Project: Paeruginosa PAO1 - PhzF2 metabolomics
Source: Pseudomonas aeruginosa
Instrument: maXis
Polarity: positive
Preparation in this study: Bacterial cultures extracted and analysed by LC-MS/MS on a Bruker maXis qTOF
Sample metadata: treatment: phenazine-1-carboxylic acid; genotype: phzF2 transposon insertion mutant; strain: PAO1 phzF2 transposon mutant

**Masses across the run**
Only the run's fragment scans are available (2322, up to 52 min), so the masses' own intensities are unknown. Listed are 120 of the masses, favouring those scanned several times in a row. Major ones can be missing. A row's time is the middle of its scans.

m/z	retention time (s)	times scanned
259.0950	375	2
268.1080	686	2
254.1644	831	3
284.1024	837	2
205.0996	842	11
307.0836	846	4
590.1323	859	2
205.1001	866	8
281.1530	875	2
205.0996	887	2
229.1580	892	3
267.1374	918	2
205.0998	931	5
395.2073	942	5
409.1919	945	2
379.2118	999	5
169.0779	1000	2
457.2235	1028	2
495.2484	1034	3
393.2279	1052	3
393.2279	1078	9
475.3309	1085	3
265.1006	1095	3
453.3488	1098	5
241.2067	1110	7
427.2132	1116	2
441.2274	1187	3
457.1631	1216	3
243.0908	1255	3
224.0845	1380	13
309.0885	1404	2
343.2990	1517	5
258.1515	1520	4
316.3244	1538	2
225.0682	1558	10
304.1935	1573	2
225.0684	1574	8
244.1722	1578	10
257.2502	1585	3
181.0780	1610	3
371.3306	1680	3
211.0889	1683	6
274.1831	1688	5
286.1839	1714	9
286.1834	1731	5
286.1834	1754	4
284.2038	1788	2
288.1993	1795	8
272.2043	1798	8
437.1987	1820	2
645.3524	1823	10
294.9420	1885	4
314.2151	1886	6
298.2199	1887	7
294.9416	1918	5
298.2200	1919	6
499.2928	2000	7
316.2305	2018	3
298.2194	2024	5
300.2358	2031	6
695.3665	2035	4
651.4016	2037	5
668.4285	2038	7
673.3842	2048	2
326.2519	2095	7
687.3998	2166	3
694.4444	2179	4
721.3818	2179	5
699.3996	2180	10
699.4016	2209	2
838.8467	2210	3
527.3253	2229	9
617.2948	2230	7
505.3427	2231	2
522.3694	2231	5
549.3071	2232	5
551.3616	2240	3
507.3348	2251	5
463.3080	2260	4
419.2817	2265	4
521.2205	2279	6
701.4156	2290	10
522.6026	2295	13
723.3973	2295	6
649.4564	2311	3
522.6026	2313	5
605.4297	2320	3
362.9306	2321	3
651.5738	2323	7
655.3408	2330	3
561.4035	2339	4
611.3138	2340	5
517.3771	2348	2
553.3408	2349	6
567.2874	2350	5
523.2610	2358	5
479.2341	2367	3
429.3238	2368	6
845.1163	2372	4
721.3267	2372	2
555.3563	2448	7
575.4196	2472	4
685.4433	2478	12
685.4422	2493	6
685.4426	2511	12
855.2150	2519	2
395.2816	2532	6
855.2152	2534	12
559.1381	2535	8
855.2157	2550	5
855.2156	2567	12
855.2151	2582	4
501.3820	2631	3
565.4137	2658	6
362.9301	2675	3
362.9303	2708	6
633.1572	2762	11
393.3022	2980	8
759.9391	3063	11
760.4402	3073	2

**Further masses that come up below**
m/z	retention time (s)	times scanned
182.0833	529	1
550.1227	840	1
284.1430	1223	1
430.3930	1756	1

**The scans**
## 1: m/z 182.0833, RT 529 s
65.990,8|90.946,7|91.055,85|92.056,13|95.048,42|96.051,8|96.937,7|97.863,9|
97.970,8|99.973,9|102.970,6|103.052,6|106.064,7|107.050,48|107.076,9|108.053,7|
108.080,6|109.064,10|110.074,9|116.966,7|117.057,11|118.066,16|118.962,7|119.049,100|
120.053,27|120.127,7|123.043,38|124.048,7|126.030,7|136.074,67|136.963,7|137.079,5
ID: Tentatively Tyrosine, NC(Cc1ccc(O)cc1)C(=O)O (C9H11NO3, [M+H]+).
Assigned peaks:
  136.074 C8H10NO+
  123.043 C7H7O2+
  119.049 C8H7O+
  118.066 C8H8N+
  109.064 C7H9O+
  108.080 C7H10N+
  107.050 C7H7O+
  106.064 C7H8N+
  95.048 C6H7O+
  91.055 C7H7+
Possible structures for C9H11NO3 [M+H]+ (probability):
  0.60 Tyrosine, NC(Cc1ccc(O)cc1)C(=O)O
  0.40 other

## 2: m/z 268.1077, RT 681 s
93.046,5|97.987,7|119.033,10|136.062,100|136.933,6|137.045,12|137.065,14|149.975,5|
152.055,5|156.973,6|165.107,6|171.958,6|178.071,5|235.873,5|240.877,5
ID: [M+H]+ of C10H13N5O4, probably Adenosine, Nc1ncnc2c1ncn2C1OC(CO)C(O)C1O.
Assigned peaks:
  178.071 C7H8N5O+
  137.045 C5H5N4O+
  136.062 C5H6N5+ protonated adenine
  119.033 C4H7O4+
  97.987 C3NO3+
  93.046 C5H5N2+
Possible structures for C10H13N5O4 [M+H]+ (probability):
  0.72 Adenosine, Nc1ncnc2c1ncn2C1OC(CO)C(O)C1O
  0.28 other

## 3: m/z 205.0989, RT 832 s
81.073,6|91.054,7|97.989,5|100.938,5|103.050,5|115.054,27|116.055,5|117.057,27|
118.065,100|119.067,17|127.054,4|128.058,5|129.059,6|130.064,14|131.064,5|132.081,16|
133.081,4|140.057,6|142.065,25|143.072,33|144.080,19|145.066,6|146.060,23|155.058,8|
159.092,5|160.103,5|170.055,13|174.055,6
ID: C11H12N2O2, seen as [M+H]+. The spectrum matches Tryptophan, NC(Cc1c[nH]c2ccccc12)C(=O)O (MSI level 2). Regioisomers cannot be ruled out by MS2.
Assigned peaks:
  159.092 C10H11N2+ tryptophan immonium
  146.060 C9H8NO+
  145.066 C10H9O+
  144.080 C10H10N+
  142.065 C10H8N+
  132.081 C9H10N+ from *Cc1c[nH]c2ccccc12
  130.064 C9H8N+ indolylmethyl (quinolinium)
  127.054 C10H7+
  118.065 C8H8N+ from *c1c[nH]c2ccccc12
  115.054 C9H7+
  91.054 C7H7+

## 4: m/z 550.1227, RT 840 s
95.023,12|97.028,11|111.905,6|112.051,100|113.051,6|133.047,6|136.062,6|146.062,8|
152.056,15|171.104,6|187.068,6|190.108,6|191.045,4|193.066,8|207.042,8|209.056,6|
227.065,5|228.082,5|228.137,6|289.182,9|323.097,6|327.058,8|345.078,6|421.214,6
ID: [M+H]+ of C18H24N5O13P; a weak lead is Nc1ccn(C2OC(COP(=O)(O)OC3C(O)C(CO)OC3n3ccc(=O)[nH]c3=O)C(O)C2O)c(=O)n1 or something close to it. Likely class: Pyrimidine nucleotides. A better scan would help confirm this.
Assigned peaks:
  193.066 C14H9O+
  146.062 C9H8NO+
  112.051 C4H6N3O+
  97.028 C5H5O2+
  95.023 C4H3N2O+

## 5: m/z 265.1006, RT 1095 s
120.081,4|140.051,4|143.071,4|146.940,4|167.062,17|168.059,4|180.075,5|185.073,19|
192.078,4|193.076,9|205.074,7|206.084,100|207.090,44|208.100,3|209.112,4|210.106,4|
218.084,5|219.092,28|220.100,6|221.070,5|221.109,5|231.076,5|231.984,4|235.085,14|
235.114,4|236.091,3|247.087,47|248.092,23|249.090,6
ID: [M+H]+ of C16H12N2O2, probably Perlolyrine, OCc1ccc(-c2nccc3c2[nH]c2ccccc23)o1.
Assigned peaks:
  247.087 C16H11N2O+
  235.085 C15H11N2O+
  221.109 C15H13N2+
  221.070 C14H9N2O+
  219.092 C15H11N2+
  193.076 C13H9N2+
  167.062 C11H7N2+ from *c1nccc2c1[nH]c1ccccc12
  140.051 C10H6N+
Possible structures for C16H12N2O2 [M+H]+ (probability):
  0.72 Perlolyrine, OCc1ccc(-c2nccc3c2[nH]c2ccccc23)o1
  0.28 other

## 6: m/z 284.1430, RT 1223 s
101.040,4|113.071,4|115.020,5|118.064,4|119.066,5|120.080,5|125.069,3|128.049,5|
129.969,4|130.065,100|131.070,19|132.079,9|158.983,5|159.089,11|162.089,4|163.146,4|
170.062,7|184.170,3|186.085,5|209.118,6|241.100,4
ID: [M+H]+ of C16H17N3O2: cyclo(L-Trp-L-Pro), O=C1NC(Cc2c[nH]c3ccccc23)C(=O)N2CCCC12, or an isomer much like it.
Assigned peaks:
  170.062 C11H8NO+
  130.065 C9H8N+
  128.049 C9H6N+
  120.080 C8H10N+
  118.064 C8H8N+
  113.071 C5H9N2O+

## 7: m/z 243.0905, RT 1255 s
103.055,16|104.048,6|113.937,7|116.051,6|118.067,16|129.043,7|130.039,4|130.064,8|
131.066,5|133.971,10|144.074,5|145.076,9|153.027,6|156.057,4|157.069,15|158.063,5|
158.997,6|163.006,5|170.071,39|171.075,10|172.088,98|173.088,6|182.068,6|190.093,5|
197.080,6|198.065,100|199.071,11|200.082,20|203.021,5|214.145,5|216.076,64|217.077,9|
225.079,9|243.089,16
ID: Best structure, with high confidence: lumichrome, Cc1cc2nc3[nH]c(=O)[nH]c(=O)c3nc2cc1C (C12H10N4O2, [M+H]+).
Assigned peaks:
  243.089 precursor
  225.079 C12H9N4O+
  216.076 C11H10N3O2+
  200.082 C11H10N3O+
  198.065 C11H8N3O+
  172.088 C10H10N3+
  170.071 C10H8N3+
  145.076 C9H9N2+
  130.064 C9H8N+
  130.039 C7H4N3+
  129.043 C8H5N2+
  116.051 C8H6N+
  104.048 C7H6N+
  103.055 C8H7+
Possible structures for C12H10N4O2 [M+H]+ (probability):
  0.92 lumichrome, Cc1cc2nc3[nH]c(=O)[nH]c(=O)c3nc2cc1C
  0.08 other

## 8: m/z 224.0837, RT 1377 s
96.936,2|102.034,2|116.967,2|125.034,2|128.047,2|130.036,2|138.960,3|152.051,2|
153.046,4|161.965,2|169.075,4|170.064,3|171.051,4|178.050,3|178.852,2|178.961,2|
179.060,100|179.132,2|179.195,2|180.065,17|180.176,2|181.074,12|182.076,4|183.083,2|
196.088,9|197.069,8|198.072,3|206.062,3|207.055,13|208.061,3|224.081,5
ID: [M+H]+ of C13H9N3O. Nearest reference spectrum phenazine-1-carboxamide, NC(=O)c1cccc2nc3ccccc3nc12; the fit is partial, so an isomer is as likely.
Assigned peaks:
  224.081 precursor
  207.055 C13H7N2O+
  197.069 C12H9N2O+
  179.060 C12H7N2+
  152.051 C11H6N+

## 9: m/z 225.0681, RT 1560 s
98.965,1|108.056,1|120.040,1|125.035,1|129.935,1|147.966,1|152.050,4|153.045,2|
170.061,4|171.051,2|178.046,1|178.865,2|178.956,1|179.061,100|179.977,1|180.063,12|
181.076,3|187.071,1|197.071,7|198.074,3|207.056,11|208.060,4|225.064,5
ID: Putatively phenazine-1-carboxylic acid (C13H8N2O2, [M+H]+): O=C(O)c1cccc2nc3ccccc3nc12 A positional isomer or stereoisomer could give the same spectrum.
Assigned peaks:
  225.064 precursor
  207.056 C13H7N2O+
  197.071 C12H9N2O+
  181.076 C12H9N2+
  179.061 C12H7N2+
  170.061 C11H8NO+
  152.050 C11H6N+

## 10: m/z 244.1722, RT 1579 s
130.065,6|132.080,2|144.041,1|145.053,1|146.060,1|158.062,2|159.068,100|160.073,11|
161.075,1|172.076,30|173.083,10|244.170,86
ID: Best structure, with high confidence: HHQ, CCCCCCCc1cc(=O)c2ccccc2[nH]1 (C16H21NO, [M+H]+).
Assigned peaks:
  244.170 precursor
  172.076 C11H10NO+ from *CCc1cc(=O)c2ccccc2[nH]1
  130.065 C9H8N+
Possible structures for C16H21NO [M+H]+ (probability):
  1.00 HHQ, CCCCCCCc1cc(=O)c2ccccc2[nH]1
  0.00 other

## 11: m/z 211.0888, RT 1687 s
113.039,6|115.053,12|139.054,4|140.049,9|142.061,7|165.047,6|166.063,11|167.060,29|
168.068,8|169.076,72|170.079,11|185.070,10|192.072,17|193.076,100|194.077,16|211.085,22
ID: Best structure, with high confidence: 1-acetyl beta carboline, CC(=O)c1nccc2c1[nH]c1ccccc12 (C13H10N2O, [M+H]+). Likely class: Harmala alkaloids.
Assigned peaks:
  211.085 precursor
  193.076 C13H9N2+
  185.070 C11H9N2O+
  169.076 C11H9N2+
  167.060 C11H7N2+
  140.049 C10H6N+
  139.054 C11H7+
  115.053 C9H7+
  113.039 C9H5+
Possible structures for C13H10N2O [M+H]+ (probability):
  0.93 1-acetyl beta carboline, CC(=O)c1nccc2c1[nH]c1ccccc12
  0.07 other

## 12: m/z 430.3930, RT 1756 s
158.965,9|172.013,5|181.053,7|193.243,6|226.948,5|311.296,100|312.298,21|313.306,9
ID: [M]+ of C25H52NO4; a weak lead is bis(2-hydroxyethyl)-methyl-(2-octadecanoyloxyethyl)azanium, CCCCCCCCCCCCCCCCCC(=O)OCC[N+](C)(CCO)CCO or something close to it.
Assigned peaks:
  311.296 C20H39O2+

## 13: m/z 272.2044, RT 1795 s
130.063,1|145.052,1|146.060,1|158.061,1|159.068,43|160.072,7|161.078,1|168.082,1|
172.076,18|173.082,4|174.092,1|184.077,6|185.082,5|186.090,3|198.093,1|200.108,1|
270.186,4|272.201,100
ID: Tentatively 2-Nonylquinolin-4(1h)-One, CCCCCCCCCc1cc(=O)c2ccccc2[nH]1 (C18H25NO, [M+H]+). Likely class: Quinolines and derivatives.
Assigned peaks:
  272.201 precursor
  186.090 C12H12NO+
  172.076 C11H10NO+
Possible structures for C18H25NO [M+H]+ (probability):
  0.65 2-Nonylquinolin-4(1h)-One, CCCCCCCCCc1cc(=O)c2ccccc2[nH]1
  0.04 3-methyl-2-octyl-1H-quinolin-4-one, CCCCCCCCc1[nH]c2ccccc2c(=O)c1C
  0.31 other

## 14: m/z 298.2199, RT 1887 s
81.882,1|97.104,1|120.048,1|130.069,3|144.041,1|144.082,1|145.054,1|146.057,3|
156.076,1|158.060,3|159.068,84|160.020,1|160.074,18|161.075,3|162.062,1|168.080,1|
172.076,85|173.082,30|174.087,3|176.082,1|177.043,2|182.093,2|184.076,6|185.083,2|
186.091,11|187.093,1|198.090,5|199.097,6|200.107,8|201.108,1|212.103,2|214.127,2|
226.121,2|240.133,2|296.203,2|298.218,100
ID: [M+H]+ of C20H27NO; a weak lead is CCCCCCCCC=CCc1cc(=O)c2ccccc2[nH]1 or something close to it.
Assigned peaks:
  298.218 precursor
  200.107 C13H14NO+
  198.090 C13H12NO+
  186.091 C12H12NO+
  184.076 C12H10NO+
  172.076 C11H10NO+
  160.074 C10H10NO+

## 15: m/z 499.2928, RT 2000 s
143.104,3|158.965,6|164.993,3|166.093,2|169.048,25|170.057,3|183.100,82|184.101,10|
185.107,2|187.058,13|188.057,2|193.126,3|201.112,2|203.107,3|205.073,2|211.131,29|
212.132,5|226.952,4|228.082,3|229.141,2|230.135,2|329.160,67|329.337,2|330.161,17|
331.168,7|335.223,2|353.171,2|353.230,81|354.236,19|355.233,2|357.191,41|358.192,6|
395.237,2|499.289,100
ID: [M+Na]+ of C24H44O9; a weak lead is CCCCCCCC(CC(=O)O)OC(=O)CC(CCCCC)OC1OC(C)C(O)C(O)C1O or something close to it. Likely class: Fatty Acyls.
Assigned peaks:
  499.289 precursor
  353.230 C18H34NaO5+
  183.100 C8H16NaO3+
  169.048 C6H10NaO4+
Possible structures for C24H44O9 [M+Na]+ (probability):
  0.14 CCCCCCCC(CC(=O)O)OC(=O)CC(CCCCC)OC1OC(C)C(O)C(O)C1O
  0.05 CCCCCCCC(CC(=O)OC(CCCCC)CC(=O)O)OC1OC(C)C(O)C(O)C1O (in silico)
  0.81 other

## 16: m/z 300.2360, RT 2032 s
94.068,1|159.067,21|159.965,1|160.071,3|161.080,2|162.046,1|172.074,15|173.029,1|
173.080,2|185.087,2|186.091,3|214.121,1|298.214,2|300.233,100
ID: [M+H]+ of C20H29NO; a weak lead is 2-Undecyl-4(1H)-quinolinone, CCCCCCCCCCCc1cc(=O)c2ccccc2[nH]1 or something close to it.
Assigned peaks:
  300.233 precursor
  214.121 C14H16NO+
  186.091 C12H12NO+
  172.074 C11H10NO+

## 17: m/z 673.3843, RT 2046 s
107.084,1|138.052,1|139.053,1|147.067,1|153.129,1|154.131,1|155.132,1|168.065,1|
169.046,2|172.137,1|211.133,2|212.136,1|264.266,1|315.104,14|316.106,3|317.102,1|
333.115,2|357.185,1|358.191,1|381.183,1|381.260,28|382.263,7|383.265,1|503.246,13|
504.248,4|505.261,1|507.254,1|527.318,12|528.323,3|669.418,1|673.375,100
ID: [M+Na]+ of C32H58O13; a weak lead is Rha-Rha-C10-C10, CCCCCCCC(CC(=O)O)OC(=O)CC(CCCCCCC)OC1OC(C)C(O)C(O)C1OC1OC(C)C(O)C(O)C1O or something close to it.
Assigned peaks:
  673.375 precursor
  527.318 C26H48NaO9+

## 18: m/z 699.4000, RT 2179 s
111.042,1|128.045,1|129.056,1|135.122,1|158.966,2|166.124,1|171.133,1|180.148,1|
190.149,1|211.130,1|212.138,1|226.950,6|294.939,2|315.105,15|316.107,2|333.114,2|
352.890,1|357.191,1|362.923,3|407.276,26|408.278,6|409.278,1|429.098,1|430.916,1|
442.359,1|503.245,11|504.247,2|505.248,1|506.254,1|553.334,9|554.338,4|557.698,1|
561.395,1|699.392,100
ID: Ion C34H60NaO13+, likely [M+Na]+ of C34H60O13; structure open. Likely class: Fatty Acyls.
Assigned peaks:
  699.392 precursor
  553.334 C28H50NaO9+
  211.130 C10H20NaO3+
  129.056 C6H9O3+
Possible structures for C34H60O13 [M+Na]+ (probability):
  0.19 CCCCCCCC=CC(CC(=O)O)OC(=O)CC(CCCCCCC)OC1OC(C)C(O)C(O)C1OC1OC(C)C(O)C(O)C1O (in silico)
  0.81 other

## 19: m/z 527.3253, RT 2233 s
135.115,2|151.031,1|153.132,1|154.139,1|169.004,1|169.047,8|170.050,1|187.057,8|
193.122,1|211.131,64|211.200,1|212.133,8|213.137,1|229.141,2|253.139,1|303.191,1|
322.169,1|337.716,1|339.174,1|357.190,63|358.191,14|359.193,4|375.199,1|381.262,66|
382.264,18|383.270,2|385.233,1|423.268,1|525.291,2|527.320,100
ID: [M+Na]+ of C26H48O9; probably Rha-C10-C10, CCCCCCCC(CC(=O)O)OC(=O)CC(CCCCCCC)OC1OC(C)C(O)C(O)C1O or a near isomer.
Assigned peaks:
  527.320 precursor
  381.262 C20H38NaO5+
  211.131 C10H20NaO3+
  187.057 C6H12NaO5+
  169.047 C6H10NaO4+

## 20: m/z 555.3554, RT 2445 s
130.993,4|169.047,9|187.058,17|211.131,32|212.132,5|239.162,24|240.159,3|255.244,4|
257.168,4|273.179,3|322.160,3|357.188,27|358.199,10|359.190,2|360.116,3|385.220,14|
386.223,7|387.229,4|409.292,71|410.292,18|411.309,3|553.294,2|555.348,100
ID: [M+Na]+ of C28H52O9; a weak lead is CCCCCCCCCC(CC(=O)O)OC(=O)CC(CCCCCCC)OC1OC(C)C(O)C(O)C1O or something close to it. Likely class: Fatty Acyls.
Assigned peaks:
  555.348 precursor
  409.292 C22H42NaO5+
  187.058 C6H12NaO5+
  169.047 C6H10NaO4+
Possible structures for C28H52O9 [M+Na]+ (probability):
  0.40 CCCCCCCCCC(CC(=O)O)OC(=O)CC(CCCCCCC)OC1OC(C)C(O)C(O)C1O
  0.15 CCCCCCCCCC(CC(=O)OC(CCCCCCC)CC(=O)O)OC1OC(C)C(O)C(O)C1O
  0.45 other

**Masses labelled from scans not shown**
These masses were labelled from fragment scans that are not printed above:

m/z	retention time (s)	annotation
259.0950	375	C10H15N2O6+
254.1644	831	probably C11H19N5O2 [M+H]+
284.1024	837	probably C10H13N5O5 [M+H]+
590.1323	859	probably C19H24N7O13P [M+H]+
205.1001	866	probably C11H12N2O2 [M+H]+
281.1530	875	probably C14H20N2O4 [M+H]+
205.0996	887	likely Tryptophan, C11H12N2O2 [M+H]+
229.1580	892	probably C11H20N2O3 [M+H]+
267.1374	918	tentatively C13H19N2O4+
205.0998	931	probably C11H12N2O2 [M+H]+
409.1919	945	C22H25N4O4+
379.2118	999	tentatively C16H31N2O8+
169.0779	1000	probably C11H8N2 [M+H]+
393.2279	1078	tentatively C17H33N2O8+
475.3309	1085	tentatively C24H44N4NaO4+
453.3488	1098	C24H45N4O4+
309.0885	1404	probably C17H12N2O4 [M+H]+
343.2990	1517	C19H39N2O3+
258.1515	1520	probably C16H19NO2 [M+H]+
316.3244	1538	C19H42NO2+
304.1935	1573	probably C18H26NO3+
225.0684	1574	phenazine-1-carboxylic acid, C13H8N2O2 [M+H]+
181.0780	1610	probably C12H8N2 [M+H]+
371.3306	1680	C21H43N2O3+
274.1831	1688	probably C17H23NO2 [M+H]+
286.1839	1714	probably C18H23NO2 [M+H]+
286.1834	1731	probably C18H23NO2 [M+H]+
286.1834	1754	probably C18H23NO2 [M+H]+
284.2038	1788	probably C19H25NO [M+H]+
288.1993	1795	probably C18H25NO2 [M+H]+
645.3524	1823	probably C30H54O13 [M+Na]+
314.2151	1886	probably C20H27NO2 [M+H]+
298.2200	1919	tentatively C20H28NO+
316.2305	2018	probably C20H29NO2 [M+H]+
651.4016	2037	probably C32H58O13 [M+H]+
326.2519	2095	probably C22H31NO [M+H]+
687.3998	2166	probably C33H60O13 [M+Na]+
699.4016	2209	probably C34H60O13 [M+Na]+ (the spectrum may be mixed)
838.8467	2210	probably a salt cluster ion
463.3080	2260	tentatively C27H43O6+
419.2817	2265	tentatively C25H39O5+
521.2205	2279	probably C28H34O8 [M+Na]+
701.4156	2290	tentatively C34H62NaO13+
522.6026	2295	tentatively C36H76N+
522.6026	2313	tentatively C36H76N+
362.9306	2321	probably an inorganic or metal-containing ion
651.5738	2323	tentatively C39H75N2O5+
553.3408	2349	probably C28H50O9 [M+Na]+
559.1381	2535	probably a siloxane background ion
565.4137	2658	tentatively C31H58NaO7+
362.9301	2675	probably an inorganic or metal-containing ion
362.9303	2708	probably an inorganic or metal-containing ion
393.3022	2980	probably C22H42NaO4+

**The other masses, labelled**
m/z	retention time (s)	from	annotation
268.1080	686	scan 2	likely Adenosine, C10H13N5O4 [M+H]+
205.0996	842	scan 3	putatively Tryptophan, C11H12N2O2 [M+H]+
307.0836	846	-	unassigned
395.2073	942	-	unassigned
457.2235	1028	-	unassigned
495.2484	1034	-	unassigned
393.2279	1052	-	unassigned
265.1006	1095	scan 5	likely Perlolyrine, C16H12N2O2 [M+H]+
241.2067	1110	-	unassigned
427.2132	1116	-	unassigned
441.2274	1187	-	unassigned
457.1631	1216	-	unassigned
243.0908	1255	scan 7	lumichrome, C12H10N4O2 [M+H]+
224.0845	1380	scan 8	tentatively phenazine-1-carboxamide or an isomer, C13H9N3O [M+H]+
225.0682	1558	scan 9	putatively phenazine-1-carboxylic acid, C13H8N2O2 [M+H]+
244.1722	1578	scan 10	HHQ, C16H21NO [M+H]+
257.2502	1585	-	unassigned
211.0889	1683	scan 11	1-acetyl beta carboline, C13H10N2O [M+H]+
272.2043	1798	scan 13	tentatively 2-Nonylquinolin-4(1h)-One, C18H25NO [M+H]+
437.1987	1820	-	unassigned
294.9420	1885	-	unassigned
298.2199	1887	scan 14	tentatively CCCCCCCCC=CCc1cc(=O)c2ccccc2[nH]1 or an isomer, C20H27NO [M+H]+
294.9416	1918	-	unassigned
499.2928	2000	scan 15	tentatively CCCCCCCC(CC(=O)O)OC(=O)CC(CCCCC)OC1OC(C)C(O)C(O)C1O or an isomer, C24H44O9 [M+Na]+
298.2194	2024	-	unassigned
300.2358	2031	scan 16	tentatively 2-Undecyl-4(1H)-quinolinone or an isomer, C20H29NO [M+H]+
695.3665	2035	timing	probably [M+2Na-H]+ of the molecule that gives 651.4016 (C32H58O13)
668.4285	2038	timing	probably [M+NH4]+ of the molecule that gives 651.4016 (C32H58O13)
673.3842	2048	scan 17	tentatively Rha-Rha-C10-C10 or an isomer, C32H58O13 [M+Na]+
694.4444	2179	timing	probably [M+NH4]+ of the molecule that gives 699.3996 (C34H60O13)
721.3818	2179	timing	probably [M+2Na-H]+ of the molecule that gives 699.3996 (C34H60O13)
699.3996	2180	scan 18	probably C34H60O13 [M+Na]+
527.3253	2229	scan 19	likely Rha-C10-C10 or an isomer, C26H48O9 [M+Na]+
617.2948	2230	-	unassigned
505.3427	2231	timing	probably [M+H]+ of the molecule that gives 527.3253 (likely Rha-C10-C10 or an isomer)
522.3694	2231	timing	probably [M+NH4]+ of the molecule that gives 527.3253 (likely Rha-C10-C10 or an isomer)
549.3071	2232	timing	probably [M+2Na-H]+ of the molecule that gives 527.3253 (likely Rha-C10-C10 or an isomer)
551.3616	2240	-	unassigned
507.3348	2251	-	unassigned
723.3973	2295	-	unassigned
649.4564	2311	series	likely an ethoxylated polymer, in a series 44.026 Da apart in neutral mass
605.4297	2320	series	likely an ethoxylated polymer, in a series 44.026 Da apart in neutral mass
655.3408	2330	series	likely an ethoxylated polymer, in a series 44.026 Da apart in neutral mass
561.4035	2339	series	likely an ethoxylated polymer, in a series 44.026 Da apart in neutral mass
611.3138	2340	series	likely an ethoxylated polymer, in a series 44.026 Da apart in neutral mass
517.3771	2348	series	likely an ethoxylated polymer, in a series 44.026 Da apart in neutral mass
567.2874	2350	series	likely an ethoxylated polymer, in a series 44.026 Da apart in neutral mass
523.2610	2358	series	likely an ethoxylated polymer, in a series 44.026 Da apart in neutral mass
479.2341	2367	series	likely an ethoxylated polymer, in a series 44.026 Da apart in neutral mass
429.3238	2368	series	likely an ethoxylated polymer, in a series 44.026 Da apart in neutral mass
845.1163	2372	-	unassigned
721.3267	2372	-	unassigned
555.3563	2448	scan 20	tentatively CCCCCCCCCC(CC(=O)O)OC(=O)CC(CCCCCCC)OC1OC(C)C(O)C(O)C1O or an isomer, C28H52O9 [M+Na]+
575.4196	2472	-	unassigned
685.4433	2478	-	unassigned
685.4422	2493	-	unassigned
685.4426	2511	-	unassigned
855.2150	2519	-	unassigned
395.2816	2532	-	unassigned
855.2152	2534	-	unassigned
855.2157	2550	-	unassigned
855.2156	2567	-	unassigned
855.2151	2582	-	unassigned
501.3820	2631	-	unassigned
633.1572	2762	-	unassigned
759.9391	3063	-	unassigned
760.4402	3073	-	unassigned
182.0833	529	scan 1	tentatively Tyrosine, C9H11NO3 [M+H]+
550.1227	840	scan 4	tentatively Nc1ccn(C2OC(COP(=O)(O)OC3C(O)C(CO)OC3n3ccc(=O)[nH]c3=O)C(O)C2O)c(=O)n1 or an isomer, C18H24N5O13P [M+H]+
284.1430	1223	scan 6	cyclo(L-Trp-L-Pro) or an isomer, C16H17N3O2 [M+H]+
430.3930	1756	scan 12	tentatively bis(2-hydroxyethyl)-methyl-(2-octadecanoyloxyethyl)azanium or an isomer, C25H52NO4 [M]+, usually a lab contaminant

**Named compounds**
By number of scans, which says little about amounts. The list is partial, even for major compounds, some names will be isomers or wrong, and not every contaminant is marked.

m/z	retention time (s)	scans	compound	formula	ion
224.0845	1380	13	tentatively phenazine-1-carboxamide or an isomer	C13H9N3O	[M+H]+
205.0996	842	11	putatively Tryptophan	C11H12N2O2	[M+H]+
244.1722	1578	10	HHQ	C16H21NO	[M+H]+
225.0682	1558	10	putatively phenazine-1-carboxylic acid	C13H8N2O2	[M+H]+
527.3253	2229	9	likely Rha-C10-C10 or an isomer	C26H48O9	[M+Na]+
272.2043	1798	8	tentatively 2-Nonylquinolin-4(1h)-One	C18H25NO	[M+H]+
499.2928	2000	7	tentatively CCCCCCCC(CC(=O)O)OC(=O)CC(CCCCC)OC1OC(C)C(O)C(O)C1O or an isomer	C24H44O9	[M+Na]+
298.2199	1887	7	tentatively CCCCCCCCC=CCc1cc(=O)c2ccccc2[nH]1 or an isomer	C20H27NO	[M+H]+
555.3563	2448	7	tentatively CCCCCCCCCC(CC(=O)O)OC(=O)CC(CCCCCCC)OC1OC(C)C(O)C(O)C1O or an isomer	C28H52O9	[M+Na]+
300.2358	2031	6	tentatively 2-Undecyl-4(1H)-quinolinone or an isomer	C20H29NO	[M+H]+
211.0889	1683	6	1-acetyl beta carboline	C13H10N2O	[M+H]+
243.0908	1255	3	lumichrome	C12H10N4O2	[M+H]+
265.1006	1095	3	likely Perlolyrine	C16H12N2O2	[M+H]+
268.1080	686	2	likely Adenosine	C10H13N5O4	[M+H]+
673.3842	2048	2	tentatively Rha-Rha-C10-C10 or an isomer	C32H58O13	[M+Na]+
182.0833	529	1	tentatively Tyrosine	C9H11NO3	[M+H]+
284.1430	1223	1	cyclo(L-Trp-L-Pro) or an isomer	C16H17N3O2	[M+H]+
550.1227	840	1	tentatively Nc1ccn(C2OC(COP(=O)(O)OC3C(O)C(CO)OC3n3ccc(=O)[nH]c3=O)C(O)C2O)c(=O)n1 or an isomer	C18H24N5O13P	[M+H]+
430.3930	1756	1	tentatively bis(2-hydroxyethyl)-methyl-(2-octadecanoyloxyethyl)azanium or an isomer, usually a lab contaminant	C25H52NO4	[M]+